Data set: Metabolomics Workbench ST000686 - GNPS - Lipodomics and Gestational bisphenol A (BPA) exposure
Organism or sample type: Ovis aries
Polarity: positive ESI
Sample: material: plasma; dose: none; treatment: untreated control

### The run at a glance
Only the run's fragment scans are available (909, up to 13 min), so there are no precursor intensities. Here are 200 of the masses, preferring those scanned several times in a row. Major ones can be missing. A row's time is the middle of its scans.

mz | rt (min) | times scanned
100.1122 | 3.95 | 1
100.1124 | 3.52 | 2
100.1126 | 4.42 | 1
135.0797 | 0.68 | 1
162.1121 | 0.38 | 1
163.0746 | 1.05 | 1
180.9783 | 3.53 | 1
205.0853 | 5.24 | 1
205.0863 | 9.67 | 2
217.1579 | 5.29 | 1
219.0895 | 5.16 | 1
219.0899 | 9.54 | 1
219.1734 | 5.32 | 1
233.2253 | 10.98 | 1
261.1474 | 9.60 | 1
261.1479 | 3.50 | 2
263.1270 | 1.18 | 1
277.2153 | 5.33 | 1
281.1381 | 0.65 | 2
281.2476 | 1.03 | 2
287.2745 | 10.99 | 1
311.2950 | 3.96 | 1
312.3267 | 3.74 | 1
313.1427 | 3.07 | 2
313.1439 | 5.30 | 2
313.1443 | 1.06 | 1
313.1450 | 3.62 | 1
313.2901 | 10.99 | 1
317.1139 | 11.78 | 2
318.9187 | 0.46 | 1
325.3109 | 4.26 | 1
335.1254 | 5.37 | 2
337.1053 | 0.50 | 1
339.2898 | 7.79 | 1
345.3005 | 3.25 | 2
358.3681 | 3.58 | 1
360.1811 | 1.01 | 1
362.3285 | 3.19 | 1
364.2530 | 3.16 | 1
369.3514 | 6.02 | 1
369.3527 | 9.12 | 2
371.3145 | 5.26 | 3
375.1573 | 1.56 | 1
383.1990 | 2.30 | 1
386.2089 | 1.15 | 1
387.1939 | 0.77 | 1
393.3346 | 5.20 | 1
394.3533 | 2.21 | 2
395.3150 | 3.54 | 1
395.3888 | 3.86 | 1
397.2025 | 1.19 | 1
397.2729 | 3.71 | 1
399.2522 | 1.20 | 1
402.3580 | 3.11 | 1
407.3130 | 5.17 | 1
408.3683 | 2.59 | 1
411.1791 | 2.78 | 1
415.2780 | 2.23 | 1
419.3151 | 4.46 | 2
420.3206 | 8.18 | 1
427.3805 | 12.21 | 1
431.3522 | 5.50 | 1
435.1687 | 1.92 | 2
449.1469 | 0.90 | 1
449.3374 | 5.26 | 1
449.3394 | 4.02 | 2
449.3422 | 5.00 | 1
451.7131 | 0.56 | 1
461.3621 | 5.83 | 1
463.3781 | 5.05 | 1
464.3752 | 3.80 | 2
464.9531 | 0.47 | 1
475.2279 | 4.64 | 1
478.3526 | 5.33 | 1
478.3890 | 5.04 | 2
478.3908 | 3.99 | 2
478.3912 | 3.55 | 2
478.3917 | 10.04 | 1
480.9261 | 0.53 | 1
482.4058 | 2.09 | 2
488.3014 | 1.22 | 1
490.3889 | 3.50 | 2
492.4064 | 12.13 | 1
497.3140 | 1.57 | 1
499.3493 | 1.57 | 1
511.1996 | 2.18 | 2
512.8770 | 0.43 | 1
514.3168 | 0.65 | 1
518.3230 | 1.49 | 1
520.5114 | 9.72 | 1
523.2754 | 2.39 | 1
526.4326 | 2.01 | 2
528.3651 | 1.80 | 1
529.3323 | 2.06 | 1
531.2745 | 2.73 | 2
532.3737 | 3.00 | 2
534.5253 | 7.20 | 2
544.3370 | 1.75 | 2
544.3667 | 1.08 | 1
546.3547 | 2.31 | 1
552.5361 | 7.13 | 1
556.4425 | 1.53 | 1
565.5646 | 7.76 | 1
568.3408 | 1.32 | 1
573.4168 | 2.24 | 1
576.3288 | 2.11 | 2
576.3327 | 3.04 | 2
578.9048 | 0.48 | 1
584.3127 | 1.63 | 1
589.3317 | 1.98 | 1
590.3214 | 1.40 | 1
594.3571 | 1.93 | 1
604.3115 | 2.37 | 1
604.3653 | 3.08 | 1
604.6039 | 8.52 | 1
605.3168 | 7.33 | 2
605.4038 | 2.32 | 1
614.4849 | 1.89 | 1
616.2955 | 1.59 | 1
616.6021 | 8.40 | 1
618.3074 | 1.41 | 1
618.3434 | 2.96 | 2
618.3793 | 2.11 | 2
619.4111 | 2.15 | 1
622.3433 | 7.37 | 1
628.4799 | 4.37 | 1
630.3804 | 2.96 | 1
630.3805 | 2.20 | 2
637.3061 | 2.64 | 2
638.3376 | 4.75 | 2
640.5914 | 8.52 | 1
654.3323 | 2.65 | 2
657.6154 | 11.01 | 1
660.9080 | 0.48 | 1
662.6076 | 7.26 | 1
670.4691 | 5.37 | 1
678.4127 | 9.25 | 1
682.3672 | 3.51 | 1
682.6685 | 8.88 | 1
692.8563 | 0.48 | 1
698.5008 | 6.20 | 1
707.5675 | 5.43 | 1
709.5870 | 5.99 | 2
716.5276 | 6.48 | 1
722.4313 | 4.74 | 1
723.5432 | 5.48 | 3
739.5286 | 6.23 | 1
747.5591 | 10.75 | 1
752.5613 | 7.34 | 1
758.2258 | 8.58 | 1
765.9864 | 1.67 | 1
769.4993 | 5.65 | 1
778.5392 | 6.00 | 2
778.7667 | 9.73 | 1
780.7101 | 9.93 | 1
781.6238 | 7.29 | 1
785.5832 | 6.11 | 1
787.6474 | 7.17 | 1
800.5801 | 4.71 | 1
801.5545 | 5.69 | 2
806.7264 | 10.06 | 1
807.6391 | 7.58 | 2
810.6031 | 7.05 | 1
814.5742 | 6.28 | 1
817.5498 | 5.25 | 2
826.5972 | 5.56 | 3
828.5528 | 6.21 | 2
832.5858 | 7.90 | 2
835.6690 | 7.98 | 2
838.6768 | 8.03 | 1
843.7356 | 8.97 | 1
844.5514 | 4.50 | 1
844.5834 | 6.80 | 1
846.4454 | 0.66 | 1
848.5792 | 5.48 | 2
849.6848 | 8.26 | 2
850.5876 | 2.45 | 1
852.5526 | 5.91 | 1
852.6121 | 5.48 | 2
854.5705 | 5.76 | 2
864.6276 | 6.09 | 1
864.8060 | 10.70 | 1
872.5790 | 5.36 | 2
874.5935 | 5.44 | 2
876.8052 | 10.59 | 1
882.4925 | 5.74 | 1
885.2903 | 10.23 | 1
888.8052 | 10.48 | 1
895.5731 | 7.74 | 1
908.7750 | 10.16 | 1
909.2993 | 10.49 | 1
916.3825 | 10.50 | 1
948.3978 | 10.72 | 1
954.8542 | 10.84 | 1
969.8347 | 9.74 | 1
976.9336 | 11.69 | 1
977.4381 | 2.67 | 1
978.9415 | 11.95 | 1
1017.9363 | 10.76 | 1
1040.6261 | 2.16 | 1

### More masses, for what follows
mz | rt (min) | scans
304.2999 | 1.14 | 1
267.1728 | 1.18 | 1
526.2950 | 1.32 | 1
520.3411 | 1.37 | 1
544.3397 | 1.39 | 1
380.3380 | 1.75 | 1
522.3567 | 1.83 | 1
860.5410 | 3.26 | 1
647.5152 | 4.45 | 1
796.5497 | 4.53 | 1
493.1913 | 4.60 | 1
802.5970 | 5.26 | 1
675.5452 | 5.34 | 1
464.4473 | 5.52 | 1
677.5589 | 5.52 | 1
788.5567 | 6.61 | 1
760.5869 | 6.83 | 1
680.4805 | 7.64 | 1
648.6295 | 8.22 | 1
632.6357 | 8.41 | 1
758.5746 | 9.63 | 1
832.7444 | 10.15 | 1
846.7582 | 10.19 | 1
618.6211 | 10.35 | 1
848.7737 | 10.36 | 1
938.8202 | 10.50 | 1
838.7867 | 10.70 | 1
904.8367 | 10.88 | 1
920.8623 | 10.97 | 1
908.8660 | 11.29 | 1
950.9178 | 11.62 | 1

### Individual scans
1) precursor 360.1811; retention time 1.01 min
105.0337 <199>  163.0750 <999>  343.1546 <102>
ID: [M+NH4]+ of C20H22O5; a weak lead is Di(propylene glycol) dibenzoate, CC(COCC(C)OC(=O)c1ccccc1)OC(=O)c1ccccc1 or something close to it.
Assigned peaks: 343.1546 = C20H23O5+ loss of NH3; 163.0750 = C10H11O2+; 105.0337 = C7H5O+
Chance of each structure for C20H22O5 [M+NH4]+: Di(propylene glycol) dibenzoate, CC(COCC(C)OC(=O)c1ccccc1)OC(=O)c1ccccc1, p=0.29; 2-(2-benzoyloxypropoxy)propyl benzoate, CC(COC(=O)c1ccccc1)OCC(C)OC(=O)c1ccccc1, p=0.10; 2-(1-benzoyloxypropan-2-yloxy)propyl benzoate, CC(COC(=O)c1ccccc1)OC(C)COC(=O)c1ccccc1, p=0.08; 3-(3-benzoyloxypropoxy)propyl benzoate, O=C(OCCCOCCCOC(=O)c1ccccc1)c1ccccc1, p=0.07; other, p=0.46

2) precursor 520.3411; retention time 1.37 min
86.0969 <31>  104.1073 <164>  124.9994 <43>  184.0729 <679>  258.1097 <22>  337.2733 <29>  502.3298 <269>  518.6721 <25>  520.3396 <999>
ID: [M+H]+ of LPC 18:2, C26H50NO7P (rule-based lipid annotation).
Assigned peaks: 520.3396 = precursor; 502.3298 = C26H49NO6P+ loss of H2O; 337.2733 = C21H37O3+; 184.0729 = C5H15NO4P+; 124.9994 = C2H6O4P+; 104.1073 = C5H14NO+; 86.0969 = C5H12N+

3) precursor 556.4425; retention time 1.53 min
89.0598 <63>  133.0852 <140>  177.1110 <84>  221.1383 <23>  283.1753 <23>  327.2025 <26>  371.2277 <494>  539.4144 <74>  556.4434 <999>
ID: Likely Octaethylene glycol monododecyl ether, CCCCCCCCCCCCOCCOCCOCCOCCOCCOCCOCCOCCO or a close isomer (C28H58O9, [M+NH4]+). Class: Organooxygen compounds.
Assigned peaks: 556.4434 = precursor; 539.4144 = C28H59O9+ loss of NH3; 371.2277 = C16H35O9+; 327.2025 = C14H31O8+; 283.1753 = C12H27O7+; 221.1383 = C10H21O5+; 177.1110 = C8H17O4+; 133.0852 = C6H13O3+; 89.0598 = C4H9O2+

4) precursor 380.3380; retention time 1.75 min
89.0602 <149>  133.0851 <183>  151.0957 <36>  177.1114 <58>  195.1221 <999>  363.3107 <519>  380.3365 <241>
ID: Likely 3,6,9,12-Tetraoxatetracosan-1-ol, CCCCCCCCCCCCOCCOCCOCCOCCO or a close isomer (C20H42O5, [M+NH4]+). Class: Organooxygen compounds.
Assigned peaks: 380.3365 = precursor; 363.3107 = C20H43O5+ loss of NH3; 195.1221 = C8H19O5+

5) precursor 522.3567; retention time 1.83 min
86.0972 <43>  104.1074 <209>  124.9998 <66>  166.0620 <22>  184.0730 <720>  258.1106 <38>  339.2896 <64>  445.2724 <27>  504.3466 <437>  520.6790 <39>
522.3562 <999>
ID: lysophosphatidylcholine; LPC 18:1; C26H52NO7P; [M+H]+. Double-bond position and branching are not determined.
Assigned peaks: 522.3562 = precursor; 504.3466 = C26H51NO6P+ loss of H2O; 339.2896 = C21H39O3+; 184.0730 = C5H15NO4P+; 124.9998 = C2H6O4P+; 104.1074 = C5H14NO+; 86.0972 = C5H12N+

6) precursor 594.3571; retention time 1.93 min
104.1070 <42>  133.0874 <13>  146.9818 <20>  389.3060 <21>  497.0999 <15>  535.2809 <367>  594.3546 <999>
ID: Probably LPC 22:4, C30H54NO7P, as [M+Na]+.
Assigned peaks: 594.3546 = precursor; 535.2809 = C27H45NaO7P+ loss of C3H9N; 389.3060 = C25H41O3+; 146.9818 = C2H5NaO4P+; 104.1070 = C5H14NO+

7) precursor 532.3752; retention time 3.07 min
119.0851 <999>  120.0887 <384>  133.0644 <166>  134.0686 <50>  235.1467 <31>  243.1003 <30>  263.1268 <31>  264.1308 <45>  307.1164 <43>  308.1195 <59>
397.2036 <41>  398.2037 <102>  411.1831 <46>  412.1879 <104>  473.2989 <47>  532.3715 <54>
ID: Tentatively the lipid LPC O-18:0 (C26H56NO6P, [M+Na]+). This scan alone may not settle the call.
Assigned peaks: 532.3715 = precursor; 473.2989 = C23H47NaO6P+ loss of C3H9N; 133.0644 = C9H9O+; 119.0851 = C9H11+

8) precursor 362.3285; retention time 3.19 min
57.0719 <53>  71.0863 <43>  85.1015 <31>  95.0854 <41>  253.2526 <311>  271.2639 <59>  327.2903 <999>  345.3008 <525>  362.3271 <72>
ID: Probably MG 17:0, C20H40O4, as [M+NH4]+.
Assigned peaks: 362.3271 = precursor; 345.3008 = C20H41O4+ loss of NH3; 327.2903 = C20H39O3+ loss of H2O + NH3; 271.2639 = C17H35O2+ loss of C3H9NO2; 253.2526 = C17H33O+; 95.0854 = C7H11+; 71.0863 = C5H11+

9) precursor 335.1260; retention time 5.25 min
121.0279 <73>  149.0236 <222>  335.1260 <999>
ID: Likely Benzyl butyl phthalate, CCCCOC(=O)c1ccccc1C(=O)OCc1ccccc1 or a close isomer (C19H20O4, [M+Na]+). Class: Benzene and substituted derivatives. This ion alone may not settle the call.
Assigned peaks: 335.1260 = precursor; 149.0236 = C8H5O3+; 121.0279 = C7H5O2+

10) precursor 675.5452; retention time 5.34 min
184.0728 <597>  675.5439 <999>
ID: Lipid: SM 32:1;O2 (C37H75N2O6P, [M+H]+).
Assigned peaks: 675.5439 = precursor; 184.0728 = C5H15NO4P+

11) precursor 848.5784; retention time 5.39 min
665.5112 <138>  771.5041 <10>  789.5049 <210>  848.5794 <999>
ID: Probably PC 38:4;O, C46H84NO9P, as [M+Na]+.
Assigned peaks: 848.5794 = precursor; 789.5049 = C43H75NaO9P+ loss of C3H9N

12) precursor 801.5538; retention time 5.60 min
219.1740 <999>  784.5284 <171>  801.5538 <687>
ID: [M+NH4]+ of C48H69N3O6; best candidate, uncertain: Irganox 3114, CC(C)(C)c1cc(Cn2c(=O)n(Cc3cc(C(C)(C)C)c(O)c(C(C)(C)C)c3)c(=O)n(Cc3cc(C(C)(C)C)c(O)c(C(C)(C)C)c3)c2=O)cc(C(C)(C)C)c1O. Class: Benzene and substituted derivatives.
Assigned peaks: 801.5538 = precursor; 784.5284 = C48H70N3O6+ loss of NH3; 219.1740 = C15H23O+
Chance of each structure for C48H69N3O6 [M+NH4]+: Irganox 3114, CC(C)(C)c1cc(Cn2c(=O)n(Cc3cc(C(C)(C)C)c(O)c(C(C)(C)C)c3)c(=O)n(Cc3cc(C(C)(C)C)c(O)c(C(C)(C)C)c3)c2=O)cc(C(C)(C)C)c1O, p=0.65; other, p=0.35

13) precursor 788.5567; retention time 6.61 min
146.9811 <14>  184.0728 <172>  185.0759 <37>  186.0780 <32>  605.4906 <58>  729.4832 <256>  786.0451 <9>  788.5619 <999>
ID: Probably PC O-36:5, C44H80NO7P, as [M+Na]+.
Assigned peaks: 788.5619 = precursor; 729.4832 = C41H71NaO7P+ loss of C3H9N; 146.9811 = C2H5NaO4P+

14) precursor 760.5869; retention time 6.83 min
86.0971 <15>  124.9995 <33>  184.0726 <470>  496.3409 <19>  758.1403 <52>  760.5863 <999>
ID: Lipid: PC 34:1 (C42H82NO8P, [M+H]+). Sum composition; the individual chains are not resolved.
Assigned peaks: 760.5863 = precursor; 496.3409 = C24H51NO7P+; 184.0726 = C5H15NO4P+; 124.9995 = C2H6O4P+

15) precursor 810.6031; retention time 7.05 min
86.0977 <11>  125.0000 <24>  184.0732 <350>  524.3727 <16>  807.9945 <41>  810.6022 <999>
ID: phosphatidylcholine; PC 38:4; C46H84NO8P; [M+H]+.
Assigned peaks: 810.6022 = precursor; 524.3727 = C26H55NO7P+; 184.0732 = C5H15NO4P+; 125.0000 = C2H6O4P+

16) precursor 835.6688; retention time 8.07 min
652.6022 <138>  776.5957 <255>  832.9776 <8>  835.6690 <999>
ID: Probably SM 42:2;O2, C47H93N2O6P, as [M+Na]+.
Assigned peaks: 835.6690 = precursor; 776.5957 = C44H84NNaO6P+ loss of C3H9N

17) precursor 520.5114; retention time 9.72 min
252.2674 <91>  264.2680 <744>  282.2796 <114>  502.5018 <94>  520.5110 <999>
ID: The fragments point to ceramide: Cer 18:1;O2/16:0, C34H67NO3, [M+H-H2O]+. Double-bond positions are not determined.
Assigned peaks: 520.5110 = precursor; 282.2796 = C18H36NO+; 264.2680 = C18H34N+; 252.2674 = C17H34N+

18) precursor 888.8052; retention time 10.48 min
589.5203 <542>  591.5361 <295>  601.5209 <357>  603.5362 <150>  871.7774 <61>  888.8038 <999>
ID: Level 3: TG 53:3 | C56H102O6 | [M+NH4]+.
Assigned peaks: 888.8038 = precursor; 871.7774 = C56H103O6+ loss of NH3; 603.5362 = C39H71O4+; 601.5209 = C39H69O4+; 591.5361 = C38H71O4+; 589.5203 = C38H69O4+

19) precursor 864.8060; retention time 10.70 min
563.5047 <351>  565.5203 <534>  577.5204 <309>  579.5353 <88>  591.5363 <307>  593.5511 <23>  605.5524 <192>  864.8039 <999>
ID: triacylglycerol; TG 51:1; C54H102O6; [M+NH4]+.
Assigned peaks: 864.8039 = precursor; 605.5524 = C39H73O4+; 593.5511 = C38H73O4+; 591.5363 = C38H71O4+; 579.5353 = C37H71O4+; 577.5204 = C37H69O4+; 565.5203 = C36H69O4+; 563.5047 = C36H67O4+

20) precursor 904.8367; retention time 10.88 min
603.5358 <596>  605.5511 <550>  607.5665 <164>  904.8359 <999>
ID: [M+NH4]+ of TG 54:2, C57H106O6 (rule-based lipid annotation). Sum composition; the individual chains are not resolved.
Assigned peaks: 904.8359 = precursor; 607.5665 = C39H75O4+; 605.5511 = C39H73O4+; 603.5358 = C39H71O4+

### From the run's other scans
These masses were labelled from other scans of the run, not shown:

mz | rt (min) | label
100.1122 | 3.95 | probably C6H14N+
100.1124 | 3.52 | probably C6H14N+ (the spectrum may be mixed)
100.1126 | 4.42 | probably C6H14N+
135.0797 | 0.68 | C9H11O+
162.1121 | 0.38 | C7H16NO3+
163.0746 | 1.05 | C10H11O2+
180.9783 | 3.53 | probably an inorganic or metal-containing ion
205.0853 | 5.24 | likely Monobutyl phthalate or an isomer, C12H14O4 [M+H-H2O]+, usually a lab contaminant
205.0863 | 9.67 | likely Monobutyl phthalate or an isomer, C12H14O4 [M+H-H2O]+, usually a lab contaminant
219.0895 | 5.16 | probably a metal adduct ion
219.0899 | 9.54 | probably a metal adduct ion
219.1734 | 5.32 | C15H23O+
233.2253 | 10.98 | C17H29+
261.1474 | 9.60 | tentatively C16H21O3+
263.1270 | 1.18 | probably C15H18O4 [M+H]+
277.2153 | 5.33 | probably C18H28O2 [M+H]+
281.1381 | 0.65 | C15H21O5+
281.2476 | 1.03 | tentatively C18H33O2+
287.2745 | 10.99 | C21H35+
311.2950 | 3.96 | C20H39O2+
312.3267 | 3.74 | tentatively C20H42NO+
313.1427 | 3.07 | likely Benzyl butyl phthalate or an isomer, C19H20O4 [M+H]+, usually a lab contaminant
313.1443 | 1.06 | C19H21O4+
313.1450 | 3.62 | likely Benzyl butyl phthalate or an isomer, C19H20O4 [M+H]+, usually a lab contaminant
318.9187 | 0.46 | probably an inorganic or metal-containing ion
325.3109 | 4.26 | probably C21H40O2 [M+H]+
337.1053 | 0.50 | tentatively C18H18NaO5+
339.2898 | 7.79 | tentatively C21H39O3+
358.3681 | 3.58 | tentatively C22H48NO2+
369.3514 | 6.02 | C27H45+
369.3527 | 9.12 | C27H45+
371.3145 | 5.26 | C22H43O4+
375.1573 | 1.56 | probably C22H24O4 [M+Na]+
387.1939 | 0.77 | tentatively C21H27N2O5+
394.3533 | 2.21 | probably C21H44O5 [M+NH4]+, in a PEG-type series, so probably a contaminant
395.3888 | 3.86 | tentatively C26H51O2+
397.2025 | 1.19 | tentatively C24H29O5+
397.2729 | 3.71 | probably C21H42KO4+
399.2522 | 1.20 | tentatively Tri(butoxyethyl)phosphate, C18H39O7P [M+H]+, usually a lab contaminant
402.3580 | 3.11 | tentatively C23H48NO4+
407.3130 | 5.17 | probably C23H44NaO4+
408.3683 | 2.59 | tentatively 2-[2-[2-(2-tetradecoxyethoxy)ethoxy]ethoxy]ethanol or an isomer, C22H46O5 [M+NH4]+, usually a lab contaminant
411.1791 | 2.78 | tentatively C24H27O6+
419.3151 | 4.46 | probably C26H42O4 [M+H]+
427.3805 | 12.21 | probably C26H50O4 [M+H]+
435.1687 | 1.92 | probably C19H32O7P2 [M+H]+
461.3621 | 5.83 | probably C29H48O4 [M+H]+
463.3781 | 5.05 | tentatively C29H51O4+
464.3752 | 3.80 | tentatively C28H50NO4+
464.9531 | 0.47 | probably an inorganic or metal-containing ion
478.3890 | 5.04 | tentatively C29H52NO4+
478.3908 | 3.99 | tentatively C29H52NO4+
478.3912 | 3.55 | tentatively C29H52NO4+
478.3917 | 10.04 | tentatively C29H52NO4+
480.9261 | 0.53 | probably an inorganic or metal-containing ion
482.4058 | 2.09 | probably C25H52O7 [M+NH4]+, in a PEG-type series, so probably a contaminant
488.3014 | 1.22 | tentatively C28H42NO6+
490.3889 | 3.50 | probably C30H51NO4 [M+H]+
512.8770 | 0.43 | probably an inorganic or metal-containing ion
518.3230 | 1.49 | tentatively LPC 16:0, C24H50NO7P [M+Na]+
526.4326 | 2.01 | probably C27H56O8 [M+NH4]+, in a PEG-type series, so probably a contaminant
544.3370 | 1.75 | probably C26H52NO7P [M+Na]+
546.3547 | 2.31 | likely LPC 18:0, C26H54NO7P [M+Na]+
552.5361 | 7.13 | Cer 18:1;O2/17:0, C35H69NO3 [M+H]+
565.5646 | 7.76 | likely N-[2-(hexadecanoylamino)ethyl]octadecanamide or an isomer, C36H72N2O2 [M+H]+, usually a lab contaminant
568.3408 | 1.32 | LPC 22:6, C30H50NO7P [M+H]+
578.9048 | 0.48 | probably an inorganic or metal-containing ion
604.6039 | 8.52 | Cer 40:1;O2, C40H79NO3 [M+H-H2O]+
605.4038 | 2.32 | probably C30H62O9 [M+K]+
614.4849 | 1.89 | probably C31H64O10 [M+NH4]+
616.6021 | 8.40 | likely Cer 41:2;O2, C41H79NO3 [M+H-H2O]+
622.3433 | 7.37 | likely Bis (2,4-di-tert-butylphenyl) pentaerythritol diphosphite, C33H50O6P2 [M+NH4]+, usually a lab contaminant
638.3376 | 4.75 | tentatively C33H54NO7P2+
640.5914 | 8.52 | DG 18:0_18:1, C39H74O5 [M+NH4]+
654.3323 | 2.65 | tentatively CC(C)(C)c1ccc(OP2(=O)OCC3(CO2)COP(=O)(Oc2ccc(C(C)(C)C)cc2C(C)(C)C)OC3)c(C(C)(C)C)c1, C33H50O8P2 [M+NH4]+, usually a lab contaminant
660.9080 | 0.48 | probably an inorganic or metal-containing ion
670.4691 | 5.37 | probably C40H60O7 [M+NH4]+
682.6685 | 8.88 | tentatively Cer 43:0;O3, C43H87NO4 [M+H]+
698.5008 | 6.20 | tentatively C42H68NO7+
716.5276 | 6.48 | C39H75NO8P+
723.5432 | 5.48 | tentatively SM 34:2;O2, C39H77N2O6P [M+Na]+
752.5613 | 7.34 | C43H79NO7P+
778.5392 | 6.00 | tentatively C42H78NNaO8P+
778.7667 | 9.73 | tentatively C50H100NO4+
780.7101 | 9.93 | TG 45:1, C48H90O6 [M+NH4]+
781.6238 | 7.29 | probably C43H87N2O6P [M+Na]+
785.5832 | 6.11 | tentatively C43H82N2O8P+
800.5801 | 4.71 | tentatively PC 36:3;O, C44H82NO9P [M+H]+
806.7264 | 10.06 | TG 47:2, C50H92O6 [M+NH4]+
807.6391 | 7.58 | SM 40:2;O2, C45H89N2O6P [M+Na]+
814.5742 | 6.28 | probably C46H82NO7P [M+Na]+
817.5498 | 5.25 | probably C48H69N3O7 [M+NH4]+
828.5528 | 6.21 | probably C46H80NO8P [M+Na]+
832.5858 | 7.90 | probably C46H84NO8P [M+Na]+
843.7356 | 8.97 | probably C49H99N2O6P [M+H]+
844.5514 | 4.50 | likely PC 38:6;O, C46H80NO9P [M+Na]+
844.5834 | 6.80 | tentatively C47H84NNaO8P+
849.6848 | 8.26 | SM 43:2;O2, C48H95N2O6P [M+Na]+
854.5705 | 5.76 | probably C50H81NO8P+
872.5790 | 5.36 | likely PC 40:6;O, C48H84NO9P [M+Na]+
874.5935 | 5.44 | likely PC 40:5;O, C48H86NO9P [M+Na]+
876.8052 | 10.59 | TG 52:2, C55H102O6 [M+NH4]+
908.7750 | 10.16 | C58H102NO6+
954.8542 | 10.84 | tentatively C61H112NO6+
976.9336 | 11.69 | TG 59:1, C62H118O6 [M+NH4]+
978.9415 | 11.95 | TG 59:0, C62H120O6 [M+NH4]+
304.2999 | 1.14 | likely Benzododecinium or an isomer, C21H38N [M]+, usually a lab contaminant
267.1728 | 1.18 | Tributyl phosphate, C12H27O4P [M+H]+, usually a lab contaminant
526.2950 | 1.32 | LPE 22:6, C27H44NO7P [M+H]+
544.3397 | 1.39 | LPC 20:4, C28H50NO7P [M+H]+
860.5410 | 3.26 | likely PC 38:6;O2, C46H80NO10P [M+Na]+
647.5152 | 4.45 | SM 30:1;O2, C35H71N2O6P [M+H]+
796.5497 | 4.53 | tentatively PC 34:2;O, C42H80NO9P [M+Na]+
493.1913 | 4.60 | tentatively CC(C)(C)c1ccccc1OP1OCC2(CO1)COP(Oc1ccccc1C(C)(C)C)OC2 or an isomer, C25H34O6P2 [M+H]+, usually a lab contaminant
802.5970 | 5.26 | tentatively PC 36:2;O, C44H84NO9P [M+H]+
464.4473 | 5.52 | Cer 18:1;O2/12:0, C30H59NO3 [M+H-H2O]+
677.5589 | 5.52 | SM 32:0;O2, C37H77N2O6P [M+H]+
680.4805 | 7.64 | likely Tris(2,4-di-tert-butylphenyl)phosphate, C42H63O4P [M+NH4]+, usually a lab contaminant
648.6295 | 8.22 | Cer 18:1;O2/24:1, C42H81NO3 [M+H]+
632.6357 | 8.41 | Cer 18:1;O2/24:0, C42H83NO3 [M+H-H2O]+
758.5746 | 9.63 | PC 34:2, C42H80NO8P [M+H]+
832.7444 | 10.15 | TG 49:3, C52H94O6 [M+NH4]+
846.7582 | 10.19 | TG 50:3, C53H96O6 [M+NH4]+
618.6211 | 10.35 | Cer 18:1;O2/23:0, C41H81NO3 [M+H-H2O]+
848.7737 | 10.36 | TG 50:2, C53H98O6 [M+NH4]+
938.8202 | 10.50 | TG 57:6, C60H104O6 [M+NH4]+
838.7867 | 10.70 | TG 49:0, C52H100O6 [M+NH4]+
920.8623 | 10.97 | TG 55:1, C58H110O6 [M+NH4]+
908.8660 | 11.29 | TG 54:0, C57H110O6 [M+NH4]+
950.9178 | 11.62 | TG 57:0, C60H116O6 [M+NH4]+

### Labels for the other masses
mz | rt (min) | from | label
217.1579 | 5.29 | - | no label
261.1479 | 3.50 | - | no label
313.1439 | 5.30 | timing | probably [M+H]+ of the molecule that gives 335.1254 (likely Benzyl butyl phthalate or an isomer), usually a lab contaminant
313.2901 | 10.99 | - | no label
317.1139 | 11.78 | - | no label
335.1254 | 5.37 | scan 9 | likely Benzyl butyl phthalate or an isomer, C19H20O4 [M+Na]+, usually a lab contaminant
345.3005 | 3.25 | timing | probably [M+H]+ of the molecule that gives 362.3285 (likely MG 17:0)
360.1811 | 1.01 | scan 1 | tentatively Di(propylene glycol) dibenzoate or an isomer, C20H22O5 [M+NH4]+, usually a lab contaminant
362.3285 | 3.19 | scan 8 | likely MG 17:0, C20H40O4 [M+NH4]+
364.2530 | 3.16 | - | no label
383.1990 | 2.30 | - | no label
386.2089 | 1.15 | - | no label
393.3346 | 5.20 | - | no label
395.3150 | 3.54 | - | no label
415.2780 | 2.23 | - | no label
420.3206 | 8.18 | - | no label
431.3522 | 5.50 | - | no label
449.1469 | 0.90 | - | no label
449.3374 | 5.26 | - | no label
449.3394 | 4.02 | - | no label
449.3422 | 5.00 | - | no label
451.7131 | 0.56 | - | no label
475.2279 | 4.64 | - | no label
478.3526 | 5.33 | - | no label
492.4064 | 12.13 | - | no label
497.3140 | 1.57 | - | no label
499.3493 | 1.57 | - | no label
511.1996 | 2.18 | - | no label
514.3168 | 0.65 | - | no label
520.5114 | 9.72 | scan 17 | Cer 18:1;O2/16:0, C34H67NO3 [M+H-H2O]+
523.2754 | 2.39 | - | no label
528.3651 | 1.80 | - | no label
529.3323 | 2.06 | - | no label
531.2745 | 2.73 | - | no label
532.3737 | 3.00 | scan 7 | tentatively LPC O-18:0, C26H56NO6P [M+Na]+
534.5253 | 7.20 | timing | probably [M+H-H2O]+ of the molecule that gives 552.5361 (Cer 18:1;O2/17:0)
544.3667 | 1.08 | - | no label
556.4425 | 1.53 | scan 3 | likely Octaethylene glycol monododecyl ether or an isomer, C28H58O9 [M+NH4]+, usually a lab contaminant
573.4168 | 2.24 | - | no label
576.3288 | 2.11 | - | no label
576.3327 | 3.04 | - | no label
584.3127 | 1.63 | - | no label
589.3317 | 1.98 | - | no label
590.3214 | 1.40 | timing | probably [M+Na]+ of the molecule that gives 568.3408 (LPC 22:6)
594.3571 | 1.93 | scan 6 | likely LPC 22:4, C30H54NO7P [M+Na]+
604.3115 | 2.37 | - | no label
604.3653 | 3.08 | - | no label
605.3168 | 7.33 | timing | probably [M+H]+ of the molecule that gives 622.3433 (C33H50O6P2), usually a lab contaminant
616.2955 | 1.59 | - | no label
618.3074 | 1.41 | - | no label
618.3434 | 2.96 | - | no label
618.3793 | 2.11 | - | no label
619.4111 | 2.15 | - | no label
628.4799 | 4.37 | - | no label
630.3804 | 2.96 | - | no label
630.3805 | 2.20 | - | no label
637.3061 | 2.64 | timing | probably [M+H]+ of the molecule that gives 654.3323 (C33H50O8P2), usually a lab contaminant
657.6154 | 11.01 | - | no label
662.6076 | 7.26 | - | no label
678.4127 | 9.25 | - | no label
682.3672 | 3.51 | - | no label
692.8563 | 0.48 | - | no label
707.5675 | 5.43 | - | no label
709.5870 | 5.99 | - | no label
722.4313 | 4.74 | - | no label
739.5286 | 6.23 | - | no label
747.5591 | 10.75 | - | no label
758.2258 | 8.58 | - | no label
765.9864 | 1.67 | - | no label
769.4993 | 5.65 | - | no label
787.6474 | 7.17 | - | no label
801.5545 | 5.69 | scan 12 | tentatively Irganox 3114, C48H69N3O6 [M+NH4]+, usually a lab contaminant
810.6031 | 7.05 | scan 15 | PC 38:4, C46H84NO8P [M+H]+
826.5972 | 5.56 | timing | probably [M+H]+ of the molecule that gives 848.5792 (likely PC 38:4;O)
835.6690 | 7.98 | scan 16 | likely SM 42:2;O2, C47H93N2O6P [M+Na]+
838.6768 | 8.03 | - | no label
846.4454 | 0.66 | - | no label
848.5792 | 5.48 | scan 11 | likely PC 38:4;O, C46H84NO9P [M+Na]+
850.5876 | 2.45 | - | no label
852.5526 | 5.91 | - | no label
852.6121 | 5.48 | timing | probably [M+H]+ of the molecule that gives 874.5935 (likely PC 40:5;O)
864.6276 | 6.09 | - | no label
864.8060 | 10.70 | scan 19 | TG 51:1, C54H102O6 [M+NH4]+
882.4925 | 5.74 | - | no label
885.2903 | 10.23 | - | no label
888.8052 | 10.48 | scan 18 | TG 53:3, C56H102O6 [M+NH4]+
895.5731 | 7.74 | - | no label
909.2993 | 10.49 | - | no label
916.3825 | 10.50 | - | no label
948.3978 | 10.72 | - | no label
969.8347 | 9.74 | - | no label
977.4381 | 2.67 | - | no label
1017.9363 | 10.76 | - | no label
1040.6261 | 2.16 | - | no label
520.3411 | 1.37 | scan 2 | LPC 18:2, C26H50NO7P [M+H]+
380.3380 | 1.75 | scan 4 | likely 3,6,9,12-Tetraoxatetracosan-1-ol or an isomer, C20H42O5 [M+NH4]+, usually a lab contaminant
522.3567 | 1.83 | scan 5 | LPC 18:1, C26H52NO7P [M+H]+
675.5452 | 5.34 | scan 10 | SM 32:1;O2, C37H75N2O6P [M+H]+
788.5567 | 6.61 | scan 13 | likely PC O-36:5, C44H80NO7P [M+Na]+
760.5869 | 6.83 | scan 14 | PC 34:1, C42H82NO8P [M+H]+
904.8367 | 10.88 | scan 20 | TG 54:2, C57H106O6 [M+NH4]+

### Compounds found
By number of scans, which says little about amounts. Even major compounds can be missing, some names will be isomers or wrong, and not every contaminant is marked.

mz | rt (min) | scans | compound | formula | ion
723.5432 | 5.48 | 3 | tentatively SM 34:2;O2 | C39H77N2O6P | [M+Na]+
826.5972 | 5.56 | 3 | likely PC 38:4;O | C46H84NO9P | probably [M+H]+
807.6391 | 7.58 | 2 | SM 40:2;O2 | C45H89N2O6P | [M+Na]+
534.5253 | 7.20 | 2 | Cer 18:1;O2/17:0 | C35H69NO3 | probably [M+H-H2O]+
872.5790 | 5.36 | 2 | likely PC 40:6;O | C48H84NO9P | [M+Na]+
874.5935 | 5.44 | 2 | likely PC 40:5;O | C48H86NO9P | [M+Na]+
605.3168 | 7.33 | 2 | likely Bis (2,4-di-tert-butylphenyl) pentaerythritol diphosphite, usually a lab contaminant | C33H50O6P2 | probably [M+H]+
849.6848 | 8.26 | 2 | SM 43:2;O2 | C48H95N2O6P | [M+Na]+
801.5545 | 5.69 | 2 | tentatively Irganox 3114, usually a lab contaminant | C48H69N3O6 | [M+NH4]+
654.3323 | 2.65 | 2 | tentatively CC(C)(C)c1ccc(OP2(=O)OCC3(CO2)COP(=O)(Oc2ccc(C(C)(C)C)cc2C(C)(C)C)OC3)c(C(C)(C)C)c1, usually a lab contaminant | C33H50O8P2 | [M+NH4]+
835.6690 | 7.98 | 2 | likely SM 42:2;O2 | C47H93N2O6P | [M+Na]+
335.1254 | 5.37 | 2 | likely Benzyl butyl phthalate or an isomer, usually a lab contaminant | C19H20O4 | [M+Na]+
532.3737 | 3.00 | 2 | tentatively LPC O-18:0 | C26H56NO6P | [M+Na]+
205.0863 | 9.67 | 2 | likely Monobutyl phthalate or an isomer, usually a lab contaminant | C12H14O4 | [M+H-H2O]+
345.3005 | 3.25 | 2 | likely MG 17:0 | C20H40O4 | probably [M+H]+
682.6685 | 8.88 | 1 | tentatively Cer 43:0;O3 | C43H87NO4 | [M+H]+
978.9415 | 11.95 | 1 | TG 59:0 | C62H120O6 | [M+NH4]+
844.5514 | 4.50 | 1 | likely PC 38:6;O | C46H80NO9P | [M+Na]+
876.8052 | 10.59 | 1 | TG 52:2 | C55H102O6 | [M+NH4]+
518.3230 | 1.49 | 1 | tentatively LPC 16:0 | C24H50NO7P | [M+Na]+
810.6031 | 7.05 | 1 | PC 38:4 | C46H84NO8P | [M+H]+
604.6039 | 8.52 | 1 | Cer 40:1;O2 | C40H79NO3 | [M+H-H2O]+
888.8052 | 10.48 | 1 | TG 53:3 | C56H102O6 | [M+NH4]+
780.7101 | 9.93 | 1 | TG 45:1 | C48H90O6 | [M+NH4]+
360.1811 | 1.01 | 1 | tentatively Di(propylene glycol) dibenzoate or an isomer, usually a lab contaminant | C20H22O5 | [M+NH4]+
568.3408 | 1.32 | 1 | LPC 22:6 | C30H50NO7P | [M+H]+
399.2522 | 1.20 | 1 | tentatively Tri(butoxyethyl)phosphate, usually a lab contaminant | C18H39O7P | [M+H]+
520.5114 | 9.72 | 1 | Cer 18:1;O2/16:0 | C34H67NO3 | [M+H-H2O]+
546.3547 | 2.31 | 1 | likely LPC 18:0 | C26H54NO7P | [M+Na]+
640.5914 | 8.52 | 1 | DG 18:0_18:1 | C39H74O5 | [M+NH4]+
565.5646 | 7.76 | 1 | likely N-[2-(hexadecanoylamino)ethyl]octadecanamide or an isomer, usually a lab contaminant | C36H72N2O2 | [M+H]+
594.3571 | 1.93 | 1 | likely LPC 22:4 | C30H54NO7P | [M+Na]+
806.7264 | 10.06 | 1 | TG 47:2 | C50H92O6 | [M+NH4]+
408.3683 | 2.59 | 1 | tentatively 2-[2-[2-(2-tetradecoxyethoxy)ethoxy]ethoxy]ethanol or an isomer, usually a lab contaminant | C22H46O5 | [M+NH4]+
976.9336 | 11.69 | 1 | TG 59:1 | C62H118O6 | [M+NH4]+
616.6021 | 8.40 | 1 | likely Cer 41:2;O2 | C41H79NO3 | [M+H-H2O]+
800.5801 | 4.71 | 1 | tentatively PC 36:3;O | C44H82NO9P | [M+H]+
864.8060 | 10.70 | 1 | TG 51:1 | C54H102O6 | [M+NH4]+
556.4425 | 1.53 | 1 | likely Octaethylene glycol monododecyl ether or an isomer, usually a lab contaminant | C28H58O9 | [M+NH4]+
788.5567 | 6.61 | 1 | likely PC O-36:5 | C44H80NO7P | [M+Na]+
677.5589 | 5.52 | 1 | SM 32:0;O2 | C37H77N2O6P | [M+H]+
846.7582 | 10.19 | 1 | TG 50:3 | C53H96O6 | [M+NH4]+
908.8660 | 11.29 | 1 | TG 54:0 | C57H110O6 | [M+NH4]+
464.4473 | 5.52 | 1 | Cer 18:1;O2/12:0 | C30H59NO3 | [M+H-H2O]+
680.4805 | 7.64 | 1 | likely Tris(2,4-di-tert-butylphenyl)phosphate, usually a lab contaminant | C42H63O4P | [M+NH4]+
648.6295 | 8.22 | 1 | Cer 18:1;O2/24:1 | C42H81NO3 | [M+H]+
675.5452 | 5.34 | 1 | SM 32:1;O2 | C37H75N2O6P | [M+H]+
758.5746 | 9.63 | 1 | PC 34:2 | C42H80NO8P | [M+H]+
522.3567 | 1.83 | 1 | LPC 18:1 | C26H52NO7P | [M+H]+
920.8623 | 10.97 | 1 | TG 55:1 | C58H110O6 | [M+NH4]+
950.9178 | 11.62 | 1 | TG 57:0 | C60H116O6 | [M+NH4]+
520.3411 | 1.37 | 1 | LPC 18:2 | C26H50NO7P | [M+H]+
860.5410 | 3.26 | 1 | likely PC 38:6;O2 | C46H80NO10P | [M+Na]+
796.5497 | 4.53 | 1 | tentatively PC 34:2;O | C42H80NO9P | [M+Na]+
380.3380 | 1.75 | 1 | likely 3,6,9,12-Tetraoxatetracosan-1-ol or an isomer, usually a lab contaminant | C20H42O5 | [M+NH4]+
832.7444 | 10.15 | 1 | TG 49:3 | C52H94O6 | [M+NH4]+
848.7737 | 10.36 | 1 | TG 50:2 | C53H98O6 | [M+NH4]+
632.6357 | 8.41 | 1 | Cer 18:1;O2/24:0 | C42H83NO3 | [M+H-H2O]+
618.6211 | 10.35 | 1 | Cer 18:1;O2/23:0 | C41H81NO3 | [M+H-H2O]+
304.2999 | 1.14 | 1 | likely Benzododecinium or an isomer, usually a lab contaminant | C21H38N | [M]+
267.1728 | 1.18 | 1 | Tributyl phosphate, usually a lab contaminant | C12H27O4P | [M+H]+
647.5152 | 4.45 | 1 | SM 30:1;O2 | C35H71N2O6P | [M+H]+
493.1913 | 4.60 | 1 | tentatively CC(C)(C)c1ccccc1OP1OCC2(CO1)COP(Oc1ccccc1C(C)(C)C)OC2 or an isomer, usually a lab contaminant | C25H34O6P2 | [M+H]+
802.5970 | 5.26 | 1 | tentatively PC 36:2;O | C44H84NO9P | [M+H]+
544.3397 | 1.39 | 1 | LPC 20:4 | C28H50NO7P | [M+H]+
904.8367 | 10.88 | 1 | TG 54:2 | C57H106O6 | [M+NH4]+
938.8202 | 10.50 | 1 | TG 57:6 | C60H104O6 | [M+NH4]+
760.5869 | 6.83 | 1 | PC 34:1 | C42H82NO8P | [M+H]+
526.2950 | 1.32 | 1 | LPE 22:6 | C27H44NO7P | [M+H]+
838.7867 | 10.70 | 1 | TG 49:0 | C52H100O6 | [M+NH4]+